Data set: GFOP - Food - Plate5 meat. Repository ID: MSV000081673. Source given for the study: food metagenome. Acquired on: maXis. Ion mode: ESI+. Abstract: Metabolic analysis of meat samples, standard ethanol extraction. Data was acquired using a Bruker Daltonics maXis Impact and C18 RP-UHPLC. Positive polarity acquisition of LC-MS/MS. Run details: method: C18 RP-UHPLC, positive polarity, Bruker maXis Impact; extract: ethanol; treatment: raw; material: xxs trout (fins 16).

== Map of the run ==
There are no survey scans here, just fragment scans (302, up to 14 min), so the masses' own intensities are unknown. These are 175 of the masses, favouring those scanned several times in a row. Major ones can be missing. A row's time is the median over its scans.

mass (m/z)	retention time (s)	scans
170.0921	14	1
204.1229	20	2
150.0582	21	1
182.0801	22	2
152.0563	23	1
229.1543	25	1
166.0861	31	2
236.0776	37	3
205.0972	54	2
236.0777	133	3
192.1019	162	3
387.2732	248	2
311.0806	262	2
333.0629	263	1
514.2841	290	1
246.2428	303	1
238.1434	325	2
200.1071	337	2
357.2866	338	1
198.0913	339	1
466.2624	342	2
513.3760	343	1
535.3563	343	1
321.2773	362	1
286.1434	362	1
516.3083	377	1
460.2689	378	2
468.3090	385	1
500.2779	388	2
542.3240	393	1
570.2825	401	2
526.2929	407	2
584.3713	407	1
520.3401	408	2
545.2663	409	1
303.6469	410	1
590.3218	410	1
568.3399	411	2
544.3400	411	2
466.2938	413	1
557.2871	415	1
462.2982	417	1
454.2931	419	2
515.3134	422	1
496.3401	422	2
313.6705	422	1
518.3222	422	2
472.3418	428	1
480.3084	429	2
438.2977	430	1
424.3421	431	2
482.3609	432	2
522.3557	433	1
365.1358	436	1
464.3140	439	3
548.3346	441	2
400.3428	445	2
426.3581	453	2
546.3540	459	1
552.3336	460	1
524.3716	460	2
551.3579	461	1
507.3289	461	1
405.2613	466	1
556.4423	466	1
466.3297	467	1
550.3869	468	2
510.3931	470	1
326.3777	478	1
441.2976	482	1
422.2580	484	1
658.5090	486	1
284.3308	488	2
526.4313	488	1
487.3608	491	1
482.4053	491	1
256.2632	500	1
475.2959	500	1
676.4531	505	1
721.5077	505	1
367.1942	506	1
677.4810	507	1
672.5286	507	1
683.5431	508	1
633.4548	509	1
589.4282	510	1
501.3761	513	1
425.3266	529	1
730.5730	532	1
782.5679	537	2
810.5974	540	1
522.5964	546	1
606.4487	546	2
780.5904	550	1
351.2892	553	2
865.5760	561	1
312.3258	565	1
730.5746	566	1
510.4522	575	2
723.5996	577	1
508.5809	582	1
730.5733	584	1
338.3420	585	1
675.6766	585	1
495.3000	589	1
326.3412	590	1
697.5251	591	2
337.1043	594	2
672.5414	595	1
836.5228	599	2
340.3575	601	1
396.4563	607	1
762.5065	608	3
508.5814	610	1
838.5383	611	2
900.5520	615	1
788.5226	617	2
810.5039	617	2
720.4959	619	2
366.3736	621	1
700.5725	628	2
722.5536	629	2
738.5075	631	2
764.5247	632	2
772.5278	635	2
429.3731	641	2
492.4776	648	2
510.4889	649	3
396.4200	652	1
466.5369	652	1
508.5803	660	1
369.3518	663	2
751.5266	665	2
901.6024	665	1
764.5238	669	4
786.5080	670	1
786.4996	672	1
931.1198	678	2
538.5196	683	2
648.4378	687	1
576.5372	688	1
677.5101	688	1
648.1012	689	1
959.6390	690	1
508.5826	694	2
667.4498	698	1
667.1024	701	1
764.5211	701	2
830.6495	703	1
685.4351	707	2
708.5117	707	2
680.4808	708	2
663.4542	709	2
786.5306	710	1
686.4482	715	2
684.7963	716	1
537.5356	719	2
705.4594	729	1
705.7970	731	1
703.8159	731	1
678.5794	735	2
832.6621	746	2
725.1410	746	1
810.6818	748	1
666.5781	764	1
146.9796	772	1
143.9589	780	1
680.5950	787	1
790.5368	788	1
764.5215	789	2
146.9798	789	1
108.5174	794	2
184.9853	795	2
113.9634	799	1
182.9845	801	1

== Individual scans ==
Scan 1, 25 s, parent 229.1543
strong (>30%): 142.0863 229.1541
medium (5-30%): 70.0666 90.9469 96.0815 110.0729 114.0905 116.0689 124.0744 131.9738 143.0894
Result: [M]+ of C11H21N2O3; best candidate, uncertain: Tmap, CC(C(=O)N1CCCC1C(=O)[O-])[N+](C)(C)C.
Structure candidates, most likely first:
  66% Tmap, CC(C(=O)N1CCCC1C(=O)[O-])[N+](C)(C)C as [M]+
  3% C[N+](C)(C)CCC(=O)N1CCCC1C(=O)O as [M]+ (in silico)
  31% not listed
Peak assignments:
  229.1541 C11H21N2O3+ precursor
  142.0863 C7H12NO2+ loss of C4H9NO
  114.0905 C6H12NO+ loss of C5H9NO2
  96.0815 C6H10N+ loss of C5H11NO3

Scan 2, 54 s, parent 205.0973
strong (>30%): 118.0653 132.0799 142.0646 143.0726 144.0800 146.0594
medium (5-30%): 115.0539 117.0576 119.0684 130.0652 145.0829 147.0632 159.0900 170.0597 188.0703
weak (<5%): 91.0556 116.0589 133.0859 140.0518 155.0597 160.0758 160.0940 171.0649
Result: [M+H]+, C11H12N2O2, NC(Cc1c[nH]c2ccccc12)C(=O)O, Tryptophan [level 2]. Compound class: Organoheterocyclic compounds / Indoles and derivatives.
Peak assignments:
  188.0703 C11H10NO2+ loss of NH3
  170.0597 C11H8NO+ loss of H2O + NH3
  146.0594 C9H8NO+ loss of C2H5NO
  144.0800 C10H10N+ loss of CH3NO2
  143.0726 C10H9N+•
  142.0646 C10H8N+ loss of CH5NO2
  132.0799 C9H10N+ (piece *Cc1c[nH]c2ccccc12)
  130.0652 C9H8N+ indolylmethyl (quinolinium)
  118.0653 C8H8N+ (piece *c1c[nH]c2ccccc12)
  117.0576 C8H7N+•
  115.0539 C9H7+ loss of C2H6N2O2

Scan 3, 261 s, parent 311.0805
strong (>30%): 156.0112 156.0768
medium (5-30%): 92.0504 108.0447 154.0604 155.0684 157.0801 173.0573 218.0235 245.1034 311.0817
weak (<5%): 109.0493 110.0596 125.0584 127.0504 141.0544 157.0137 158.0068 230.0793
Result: [M+H]+ of C12H14N4O4S, probably Sulfadimethoxine, COc1cc(NS(=O)(=O)c2ccc(N)cc2)nc(OC)n1.
Structure candidates for C12H14N4O4S [M+H]+, most likely first:
  79% Sulfadimethoxine, COc1cc(NS(=O)(=O)c2ccc(N)cc2)nc(OC)n1
  9% sulphamoprine, COc1cc(OC)nc(NS(=O)(=O)c2ccc(N)cc2)n1
  5% Sulfadoxine, COc1ncnc(NS(=O)(=O)c2ccc(N)cc2)c1OC
  7% not listed
Peak assignments:
  311.0817 C12H15N4O4S+ precursor
  245.1034 C12H13N4O2+ loss of H2O2S
  218.0235 C6H8N3O4S+ (piece *S(=O)(=O)Nc1cc(OC)nc(OC)n1)
  156.0768 C6H10N3O2+ (piece *Nc1cc(OC)nc(OC)n1)
  156.0112 C6H6NO2S+ (piece *S(=O)(=O)c1ccc(N)cc1)
  154.0604 C6H8N3O2+ (piece *Nc1cc(OC)nc(OC)n1)
  108.0447 C6H6NO+
  92.0504 C6H6N+ (piece *c1ccc(N)cc1)

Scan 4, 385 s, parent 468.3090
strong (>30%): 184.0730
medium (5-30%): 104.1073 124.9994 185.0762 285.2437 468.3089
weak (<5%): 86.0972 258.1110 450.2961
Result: Level 3: LPC 14:0 | C22H46NO7P | [M+H]+.
Peak assignments:
  468.3089 C22H47NO7P+ precursor
  450.2961 C22H45NO6P+ loss of H2O
  124.9994 C2H6O4P+
  104.1073 C5H14NO+
  86.0972 C5H12N+

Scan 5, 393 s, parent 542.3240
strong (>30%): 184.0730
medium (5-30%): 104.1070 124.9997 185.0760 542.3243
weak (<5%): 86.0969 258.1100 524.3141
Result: Level 3: LPC 20:5 | C28H48NO7P | [M+H]+.
Peak assignments:
  542.3243 C28H49NO7P+ precursor
  124.9997 C2H6O4P+
  104.1070 C5H14NO+
  86.0969 C5H12N+

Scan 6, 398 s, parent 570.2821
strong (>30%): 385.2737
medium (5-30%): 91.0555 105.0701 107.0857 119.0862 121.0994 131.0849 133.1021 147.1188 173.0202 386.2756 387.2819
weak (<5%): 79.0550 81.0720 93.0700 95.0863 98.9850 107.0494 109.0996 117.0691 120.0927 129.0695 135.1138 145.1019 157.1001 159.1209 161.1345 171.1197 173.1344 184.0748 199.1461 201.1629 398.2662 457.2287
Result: [M+H]+ of C28H44NO9P. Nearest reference: LPS 22:6; the fit is partial. Compound class: lysophosphatidylserine.
Peak assignments:
  385.2737 C25H37O3+ loss of C3H8NO6P
  201.1629 C15H21+
  173.0202 C3H10O6P+
  145.1019 C11H13+
  133.1021 C10H13+
  131.0849 C10H11+
  129.0695 C10H9+
  119.0862 C9H11+
  117.0691 C9H9+
  107.0857 C8H11+
  105.0701 C8H9+
  98.9850 H4O4P+
  95.0863 C7H11+
  93.0700 C7H9+

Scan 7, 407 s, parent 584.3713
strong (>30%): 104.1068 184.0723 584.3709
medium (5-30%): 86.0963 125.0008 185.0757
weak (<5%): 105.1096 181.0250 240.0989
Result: Fragments are those of a lysophosphatidylcholine. Mass fits LPC 23:5, C31H54NO7P, as [M+H]+.
Peak assignments:
  584.3709 C31H55NO7P+ precursor
  181.0250 C5H10O5P+
  104.1068 C5H14NO+
  86.0963 C5H12N+

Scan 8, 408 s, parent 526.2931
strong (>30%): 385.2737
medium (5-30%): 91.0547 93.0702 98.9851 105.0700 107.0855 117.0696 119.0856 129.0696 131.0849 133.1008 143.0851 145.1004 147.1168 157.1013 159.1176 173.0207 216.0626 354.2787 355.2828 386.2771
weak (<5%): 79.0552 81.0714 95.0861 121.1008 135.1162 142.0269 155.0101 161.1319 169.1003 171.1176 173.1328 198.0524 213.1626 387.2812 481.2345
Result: [M+H]+ of LPE 22:6, C27H44NO7P (rule-based lipid annotation). The chain is known only by its carbons and double bonds.
Peak assignments:
  385.2737 C25H37O3+ loss of C2H8NO4P
  354.2787 C24H36NO+ loss of C3H9O6P
  216.0626 C5H15NO6P+
  173.1328 C13H17+
  173.0207 C3H10O6P+
  171.1176 C13H15+
  159.1176 C12H15+
  157.1013 C12H13+
  155.0101 C3H8O5P+
  147.1168 C11H15+
  145.1004 C11H13+
  143.0851 C11H11+
  133.1008 C10H13+
  131.0849 C10H11+
  129.0696 C10H9+
  121.1008 C9H13+
  119.0856 C9H11+
  117.0696 C9H9+
  107.0855 C8H11+
  105.0700 C8H9+
  98.9851 H4O4P+
  95.0861 C7H11+
  93.0702 C7H9+
  91.0547 C7H7+
  79.0552 C6H7+

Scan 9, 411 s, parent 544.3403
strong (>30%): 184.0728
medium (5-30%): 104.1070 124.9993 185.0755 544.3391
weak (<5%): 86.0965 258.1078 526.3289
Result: Level 3: LPC 20:4 | C28H50NO7P | [M+H]+. The chain is known only by its carbons and double bonds.
Peak assignments:
  544.3391 C28H51NO7P+ precursor
  526.3289 C28H49NO6P+ loss of H2O
  124.9993 C2H6O4P+
  104.1070 C5H14NO+
  86.0965 C5H12N+

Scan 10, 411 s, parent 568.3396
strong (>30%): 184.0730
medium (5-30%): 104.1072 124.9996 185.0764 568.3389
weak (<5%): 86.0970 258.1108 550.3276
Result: Level 3: LPC 22:6 | C30H50NO7P | [M+H]+.
Peak assignments:
  568.3389 C30H51NO7P+ precursor
  550.3276 C30H49NO6P+ loss of H2O
  124.9996 C2H6O4P+
  104.1072 C5H14NO+
  86.0970 C5H12N+

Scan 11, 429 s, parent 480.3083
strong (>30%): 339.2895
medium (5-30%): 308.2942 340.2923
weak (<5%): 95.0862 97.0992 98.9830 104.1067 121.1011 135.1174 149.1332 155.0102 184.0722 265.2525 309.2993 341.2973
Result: Level 3: LPE 18:1 | C23H46NO7P | [M+H]+.
Peak assignments:
  339.2895 C21H39O3+ loss of C2H8NO4P
  308.2942 C20H38NO+ loss of C3H9O6P
  155.0102 C3H8O5P+

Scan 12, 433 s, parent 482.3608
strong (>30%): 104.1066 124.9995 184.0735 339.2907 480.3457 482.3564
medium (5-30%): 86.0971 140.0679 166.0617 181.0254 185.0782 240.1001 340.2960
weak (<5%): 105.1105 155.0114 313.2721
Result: C24H52NO6P, [M+H]+: LPC O-16:0 or an isomer (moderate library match). Belongs to ether lysophosphatidylcholine.
Peak assignments:
  482.3564 C24H53NO6P+ precursor
  240.1001 C8H19NO5P+
  181.0254 C5H10O5P+
  124.9995 C2H6O4P+
  104.1066 C5H14NO+

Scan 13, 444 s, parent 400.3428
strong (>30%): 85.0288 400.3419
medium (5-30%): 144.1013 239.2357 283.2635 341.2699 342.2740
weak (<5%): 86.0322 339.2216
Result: CAR 16:0, C23H45NO4, [M+H]+; acylcarnitine by its class-specific fragments.
Peak assignments:
  400.3419 C23H46NO4+ precursor
  341.2699 C20H37O4+ loss of C3H9N
  283.2635 C18H35O2+ loss of C5H11NO2
  239.2357 C16H31O+ loss of C7H15NO3
  144.1013 C7H14NO2+
  85.0288 C4H5O2+

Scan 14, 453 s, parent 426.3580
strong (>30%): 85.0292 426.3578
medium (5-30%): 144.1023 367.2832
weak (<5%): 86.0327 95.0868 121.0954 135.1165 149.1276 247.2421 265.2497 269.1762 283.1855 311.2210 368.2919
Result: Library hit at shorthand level: CAR 18:1 | C25H47NO4 | [M+H]+.
Peak assignments:
  426.3578 C25H48NO4+ precursor
  367.2832 C22H39O4+ loss of C3H9N
  311.2210 C18H31O4+ loss of C7H17N
  247.2421 C18H31+ loss of C7H17NO4
  144.1023 C7H14NO2+
  135.1165 C10H15+
  85.0292 C4H5O2+

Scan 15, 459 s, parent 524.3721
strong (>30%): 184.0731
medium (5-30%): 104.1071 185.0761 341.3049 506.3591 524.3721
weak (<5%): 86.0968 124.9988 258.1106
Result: [M+H]+ of LPC 18:0, C26H54NO7P (rule-based lipid annotation).
Peak assignments:
  524.3721 C26H55NO7P+ precursor
  506.3591 C26H53NO6P+ loss of H2O
  341.3049 C21H41O3+ loss of C5H14NO4P
  124.9988 C2H6O4P+
  104.1071 C5H14NO+

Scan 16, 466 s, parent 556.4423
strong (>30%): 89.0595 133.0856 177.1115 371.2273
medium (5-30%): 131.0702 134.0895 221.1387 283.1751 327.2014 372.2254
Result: Tentatively Octaethylene glycol monododecyl ether, CCCCCCCCCCCCOCCOCCOCCOCCOCCOCCOCCOCCO or a related isomer (C28H58O9, [M+NH4]+).
Peak assignments:
  371.2273 C16H35O9+ loss of C12H27N
  327.2014 C14H31O8+
  283.1751 C12H27O7+
  221.1387 C10H21O5+
  177.1115 C8H17O4+
  133.0856 C6H13O3+
  131.0702 C6H11O3+
  89.0595 C4H9O2+

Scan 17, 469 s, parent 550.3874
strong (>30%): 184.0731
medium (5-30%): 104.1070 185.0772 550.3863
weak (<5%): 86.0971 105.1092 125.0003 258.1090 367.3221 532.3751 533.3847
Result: [M+H]+ of LPC 20:1, C28H56NO7P (rule-based lipid annotation).
Peak assignments:
  550.3863 C28H57NO7P+ precursor
  532.3751 C28H55NO6P+ loss of H2O
  367.3221 C23H43O3+ loss of C5H14NO4P
  125.0003 C2H6O4P+
  104.1070 C5H14NO+

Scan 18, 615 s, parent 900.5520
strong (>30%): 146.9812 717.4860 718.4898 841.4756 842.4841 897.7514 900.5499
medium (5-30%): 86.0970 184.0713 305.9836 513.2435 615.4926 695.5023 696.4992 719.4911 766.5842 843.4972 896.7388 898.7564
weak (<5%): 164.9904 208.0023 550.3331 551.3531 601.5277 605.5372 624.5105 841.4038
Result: Likely the lipid PC 44:12 (C52H80NO8P, [M+Na]+).
Peak assignments:
  900.5499 C52H80NNaO8P+ precursor
  842.4841 C49H72NaO8P+•
  841.4756 C49H71NaO8P+ loss of C3H9N
  146.9812 C2H5NaO4P+
  86.0970 C5H12N+

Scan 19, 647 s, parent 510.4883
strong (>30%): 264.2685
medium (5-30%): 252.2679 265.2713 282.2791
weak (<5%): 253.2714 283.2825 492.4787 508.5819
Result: Cer 18:1;O2/14:0, C32H63NO3, [M+H]+; ceramide by its class-specific fragments. Double-bond positions are not determined.
Peak assignments:
  282.2791 C18H36NO+
  264.2685 C18H34N+
  252.2679 C17H34N+

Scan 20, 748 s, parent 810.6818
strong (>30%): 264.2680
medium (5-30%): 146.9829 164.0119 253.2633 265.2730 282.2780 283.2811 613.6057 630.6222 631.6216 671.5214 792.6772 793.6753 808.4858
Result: Fragments are those of a hexosylceramide. Mass fits HexCer 18:1;O2/24:1, C48H91NO8, as [M+H]+.
Peak assignments:
  282.2780 C18H36NO+
  264.2680 C18H34N+

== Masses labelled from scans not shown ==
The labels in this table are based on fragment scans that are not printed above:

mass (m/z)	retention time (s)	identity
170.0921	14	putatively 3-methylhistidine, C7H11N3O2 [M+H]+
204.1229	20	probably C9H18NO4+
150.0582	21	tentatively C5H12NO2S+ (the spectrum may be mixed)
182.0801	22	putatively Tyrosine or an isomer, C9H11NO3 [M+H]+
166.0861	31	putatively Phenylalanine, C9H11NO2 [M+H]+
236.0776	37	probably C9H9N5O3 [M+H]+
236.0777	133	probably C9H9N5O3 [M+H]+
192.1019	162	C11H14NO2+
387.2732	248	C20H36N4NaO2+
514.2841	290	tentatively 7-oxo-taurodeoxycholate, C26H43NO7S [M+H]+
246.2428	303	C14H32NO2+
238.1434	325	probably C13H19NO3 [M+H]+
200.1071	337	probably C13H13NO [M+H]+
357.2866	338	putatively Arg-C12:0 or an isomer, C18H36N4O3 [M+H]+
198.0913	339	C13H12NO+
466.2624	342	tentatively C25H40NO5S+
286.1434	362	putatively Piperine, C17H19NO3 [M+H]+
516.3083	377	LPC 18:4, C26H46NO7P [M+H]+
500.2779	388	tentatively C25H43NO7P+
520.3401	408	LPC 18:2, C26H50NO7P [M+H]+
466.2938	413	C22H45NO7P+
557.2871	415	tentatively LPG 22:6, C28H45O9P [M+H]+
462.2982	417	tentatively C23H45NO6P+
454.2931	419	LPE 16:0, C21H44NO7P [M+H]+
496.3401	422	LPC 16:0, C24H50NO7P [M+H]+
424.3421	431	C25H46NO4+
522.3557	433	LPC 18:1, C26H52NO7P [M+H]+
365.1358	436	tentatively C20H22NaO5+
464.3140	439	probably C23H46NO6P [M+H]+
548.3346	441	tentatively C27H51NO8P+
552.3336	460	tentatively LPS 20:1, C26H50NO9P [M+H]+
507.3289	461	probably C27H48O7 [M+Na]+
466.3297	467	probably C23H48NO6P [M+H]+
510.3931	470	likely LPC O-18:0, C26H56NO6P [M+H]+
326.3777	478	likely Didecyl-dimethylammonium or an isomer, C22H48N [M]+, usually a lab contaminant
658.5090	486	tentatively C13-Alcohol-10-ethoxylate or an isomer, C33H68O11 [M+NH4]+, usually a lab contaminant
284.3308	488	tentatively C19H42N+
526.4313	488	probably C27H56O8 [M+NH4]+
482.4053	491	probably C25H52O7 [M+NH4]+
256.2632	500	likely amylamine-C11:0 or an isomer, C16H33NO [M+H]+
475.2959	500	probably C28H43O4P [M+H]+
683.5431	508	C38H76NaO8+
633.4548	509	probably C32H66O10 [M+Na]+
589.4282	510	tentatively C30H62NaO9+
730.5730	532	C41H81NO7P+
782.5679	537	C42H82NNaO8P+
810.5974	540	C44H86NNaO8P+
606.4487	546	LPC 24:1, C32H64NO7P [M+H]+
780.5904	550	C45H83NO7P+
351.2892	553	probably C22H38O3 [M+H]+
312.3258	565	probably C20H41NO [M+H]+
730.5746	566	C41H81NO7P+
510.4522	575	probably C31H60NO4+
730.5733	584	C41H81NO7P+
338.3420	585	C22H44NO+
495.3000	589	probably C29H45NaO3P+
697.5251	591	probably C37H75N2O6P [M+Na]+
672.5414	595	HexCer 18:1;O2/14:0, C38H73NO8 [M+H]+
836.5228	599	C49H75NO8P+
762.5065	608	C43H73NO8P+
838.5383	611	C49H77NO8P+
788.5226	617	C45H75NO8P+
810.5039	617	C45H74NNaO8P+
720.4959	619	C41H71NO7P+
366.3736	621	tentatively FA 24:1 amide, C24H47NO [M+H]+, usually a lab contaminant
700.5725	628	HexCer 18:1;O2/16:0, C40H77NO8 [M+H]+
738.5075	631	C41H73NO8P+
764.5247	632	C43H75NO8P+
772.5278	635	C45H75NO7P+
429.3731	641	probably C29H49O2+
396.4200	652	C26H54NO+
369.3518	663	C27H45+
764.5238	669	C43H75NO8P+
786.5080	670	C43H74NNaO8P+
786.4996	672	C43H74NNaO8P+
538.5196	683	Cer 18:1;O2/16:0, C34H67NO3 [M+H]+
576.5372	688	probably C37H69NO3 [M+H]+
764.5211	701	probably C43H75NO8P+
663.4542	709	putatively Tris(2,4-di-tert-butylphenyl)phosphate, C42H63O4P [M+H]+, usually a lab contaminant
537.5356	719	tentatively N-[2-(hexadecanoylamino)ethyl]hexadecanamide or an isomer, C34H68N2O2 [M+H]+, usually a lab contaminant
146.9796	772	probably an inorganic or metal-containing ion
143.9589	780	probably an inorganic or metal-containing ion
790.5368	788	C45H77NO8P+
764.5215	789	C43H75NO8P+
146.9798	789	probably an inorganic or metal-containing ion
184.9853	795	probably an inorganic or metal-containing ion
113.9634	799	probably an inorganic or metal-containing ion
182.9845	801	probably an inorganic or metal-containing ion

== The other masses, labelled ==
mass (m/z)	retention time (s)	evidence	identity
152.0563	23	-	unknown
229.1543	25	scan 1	tentatively Tmap, C11H21N2O3 [M]+
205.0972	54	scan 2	putatively Tryptophan, C11H12N2O2 [M+H]+
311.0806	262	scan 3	likely Sulfadimethoxine, C12H14N4O4S [M+H]+, often an added standard
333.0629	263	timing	probably [M+Na]+ of the molecule that gives 311.0806 (likely Sulfadimethoxine), often an added standard
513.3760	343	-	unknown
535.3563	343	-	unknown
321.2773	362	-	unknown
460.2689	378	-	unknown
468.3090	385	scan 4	LPC 14:0, C22H46NO7P [M+H]+
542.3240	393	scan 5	LPC 20:5, C28H48NO7P [M+H]+
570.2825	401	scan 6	tentatively LPS 22:6 or an isomer, C28H44NO9P [M+H]+
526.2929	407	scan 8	LPE 22:6, C27H44NO7P [M+H]+
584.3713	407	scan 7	LPC 23:5, C31H54NO7P [M+H]+
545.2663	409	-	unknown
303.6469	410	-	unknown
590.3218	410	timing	probably [M+Na]+ of the molecule that gives 568.3399 (LPC 22:6)
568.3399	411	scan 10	LPC 22:6, C30H50NO7P [M+H]+
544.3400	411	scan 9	LPC 20:4, C28H50NO7P [M+H]+
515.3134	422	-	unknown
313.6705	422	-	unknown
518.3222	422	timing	probably [M+Na]+ of the molecule that gives 496.3401 (LPC 16:0)
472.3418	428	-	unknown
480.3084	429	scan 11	LPE 18:1, C23H46NO7P [M+H]+
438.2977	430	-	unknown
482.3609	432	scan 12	tentatively LPC O-16:0 or an isomer, C24H52NO6P [M+H]+
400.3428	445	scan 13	CAR 16:0, C23H45NO4 [M+H]+
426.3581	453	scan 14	putatively CAR 18:1, C25H47NO4 [M+H]+
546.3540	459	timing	probably [M+Na]+ of the molecule that gives 524.3716 (LPC 18:0)
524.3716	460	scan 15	LPC 18:0, C26H54NO7P [M+H]+
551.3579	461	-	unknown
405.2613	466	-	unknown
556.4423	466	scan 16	tentatively Octaethylene glycol monododecyl ether or an isomer, C28H58O9 [M+NH4]+, usually a lab contaminant
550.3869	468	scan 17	LPC 20:1, C28H56NO7P [M+H]+
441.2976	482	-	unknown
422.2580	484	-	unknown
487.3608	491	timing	probably [M+Na]+ of the molecule that gives 482.4053 (C25H52O7)
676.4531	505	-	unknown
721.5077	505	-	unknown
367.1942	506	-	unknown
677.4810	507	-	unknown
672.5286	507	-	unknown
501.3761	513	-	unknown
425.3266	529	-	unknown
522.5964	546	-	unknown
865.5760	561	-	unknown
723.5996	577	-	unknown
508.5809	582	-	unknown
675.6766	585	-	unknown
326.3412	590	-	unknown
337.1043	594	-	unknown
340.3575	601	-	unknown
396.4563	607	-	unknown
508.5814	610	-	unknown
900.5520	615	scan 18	likely PC 44:12, C52H80NO8P [M+Na]+
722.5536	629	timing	probably [M+Na]+ of the molecule that gives 700.5725 (HexCer 18:1;O2/16:0)
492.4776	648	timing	probably [M+H-H2O]+ of the molecule that gives 510.4889 (Cer 18:1;O2/14:0)
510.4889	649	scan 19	Cer 18:1;O2/14:0, C32H63NO3 [M+H]+
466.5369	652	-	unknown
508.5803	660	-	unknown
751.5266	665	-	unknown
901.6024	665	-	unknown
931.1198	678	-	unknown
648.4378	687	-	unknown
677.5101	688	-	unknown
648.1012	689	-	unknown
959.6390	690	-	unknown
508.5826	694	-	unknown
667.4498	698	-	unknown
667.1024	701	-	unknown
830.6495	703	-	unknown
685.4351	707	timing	probably [M+Na]+ of the molecule that gives 663.4542 (putatively Tris(2,4-di-tert-butylphenyl)phosphate), usually a lab contaminant
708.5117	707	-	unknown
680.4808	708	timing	probably [M+NH4]+ of the molecule that gives 663.4542 (putatively Tris(2,4-di-tert-butylphenyl)phosphate), usually a lab contaminant
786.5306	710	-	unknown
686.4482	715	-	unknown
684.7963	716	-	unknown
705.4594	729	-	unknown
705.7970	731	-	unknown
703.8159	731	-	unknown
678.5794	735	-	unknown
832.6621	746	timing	probably [M+Na]+ of the molecule that gives 810.6818 (HexCer 18:1;O2/24:1)
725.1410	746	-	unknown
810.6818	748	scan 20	HexCer 18:1;O2/24:1, C48H91NO8 [M+H]+
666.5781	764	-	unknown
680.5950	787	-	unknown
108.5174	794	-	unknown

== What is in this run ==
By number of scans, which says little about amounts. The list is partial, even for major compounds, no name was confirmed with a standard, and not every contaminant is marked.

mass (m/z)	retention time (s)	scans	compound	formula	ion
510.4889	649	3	Cer 18:1;O2/14:0	C32H63NO3	[M+H]+
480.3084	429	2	LPE 18:1	C23H46NO7P	[M+H]+
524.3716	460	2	LPC 18:0	C26H54NO7P	[M+H]+
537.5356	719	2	tentatively N-[2-(hexadecanoylamino)ethyl]hexadecanamide or an isomer, usually a lab contaminant	C34H68N2O2	[M+H]+
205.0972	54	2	putatively Tryptophan	C11H12N2O2	[M+H]+
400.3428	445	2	CAR 16:0	C23H45NO4	[M+H]+
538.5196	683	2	Cer 18:1;O2/16:0	C34H67NO3	[M+H]+
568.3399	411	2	LPC 22:6	C30H50NO7P	[M+H]+
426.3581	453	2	putatively CAR 18:1	C25H47NO4	[M+H]+
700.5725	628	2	HexCer 18:1;O2/16:0	C40H77NO8	[M+H]+
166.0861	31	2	putatively Phenylalanine	C9H11NO2	[M+H]+
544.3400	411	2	LPC 20:4	C28H50NO7P	[M+H]+
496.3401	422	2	LPC 16:0	C24H50NO7P	[M+H]+
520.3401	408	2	LPC 18:2	C26H50NO7P	[M+H]+
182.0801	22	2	putatively Tyrosine or an isomer	C9H11NO3	[M+H]+
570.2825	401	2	tentatively LPS 22:6 or an isomer	C28H44NO9P	[M+H]+
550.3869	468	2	LPC 20:1	C28H56NO7P	[M+H]+
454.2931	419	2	LPE 16:0	C21H44NO7P	[M+H]+
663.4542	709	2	putatively Tris(2,4-di-tert-butylphenyl)phosphate, usually a lab contaminant	C42H63O4P	[M+H]+
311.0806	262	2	likely Sulfadimethoxine, often an added standard	C12H14N4O4S	[M+H]+
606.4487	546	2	LPC 24:1	C32H64NO7P	[M+H]+
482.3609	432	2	tentatively LPC O-16:0 or an isomer	C24H52NO6P	[M+H]+
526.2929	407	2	LPE 22:6	C27H44NO7P	[M+H]+
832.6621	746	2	HexCer 18:1;O2/24:1	C48H91NO8	probably [M+Na]+
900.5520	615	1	likely PC 44:12	C52H80NO8P	[M+Na]+
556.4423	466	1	tentatively Octaethylene glycol monododecyl ether or an isomer, usually a lab contaminant	C28H58O9	[M+NH4]+
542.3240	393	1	LPC 20:5	C28H48NO7P	[M+H]+
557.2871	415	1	tentatively LPG 22:6	C28H45O9P	[M+H]+
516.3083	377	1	LPC 18:4	C26H46NO7P	[M+H]+
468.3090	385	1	LPC 14:0	C22H46NO7P	[M+H]+
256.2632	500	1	likely amylamine-C11:0 or an isomer	C16H33NO	[M+H]+
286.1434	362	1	putatively Piperine	C17H19NO3	[M+H]+
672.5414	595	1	HexCer 18:1;O2/14:0	C38H73NO8	[M+H]+
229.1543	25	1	tentatively Tmap	C11H21N2O3	[M]+
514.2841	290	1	tentatively 7-oxo-taurodeoxycholate	C26H43NO7S	[M+H]+
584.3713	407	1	LPC 23:5	C31H54NO7P	[M+H]+
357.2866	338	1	putatively Arg-C12:0 or an isomer	C18H36N4O3	[M+H]+
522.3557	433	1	LPC 18:1	C26H52NO7P	[M+H]+
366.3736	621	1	tentatively FA 24:1 amide, usually a lab contaminant	C24H47NO	[M+H]+
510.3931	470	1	likely LPC O-18:0	C26H56NO6P	[M+H]+
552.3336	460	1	tentatively LPS 20:1	C26H50NO9P	[M+H]+
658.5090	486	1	tentatively C13-Alcohol-10-ethoxylate or an isomer, usually a lab contaminant	C33H68O11	[M+NH4]+
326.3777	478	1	likely Didecyl-dimethylammonium or an isomer, usually a lab contaminant	C22H48N	[M]+
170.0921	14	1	putatively 3-methylhistidine	C7H11N3O2	[M+H]+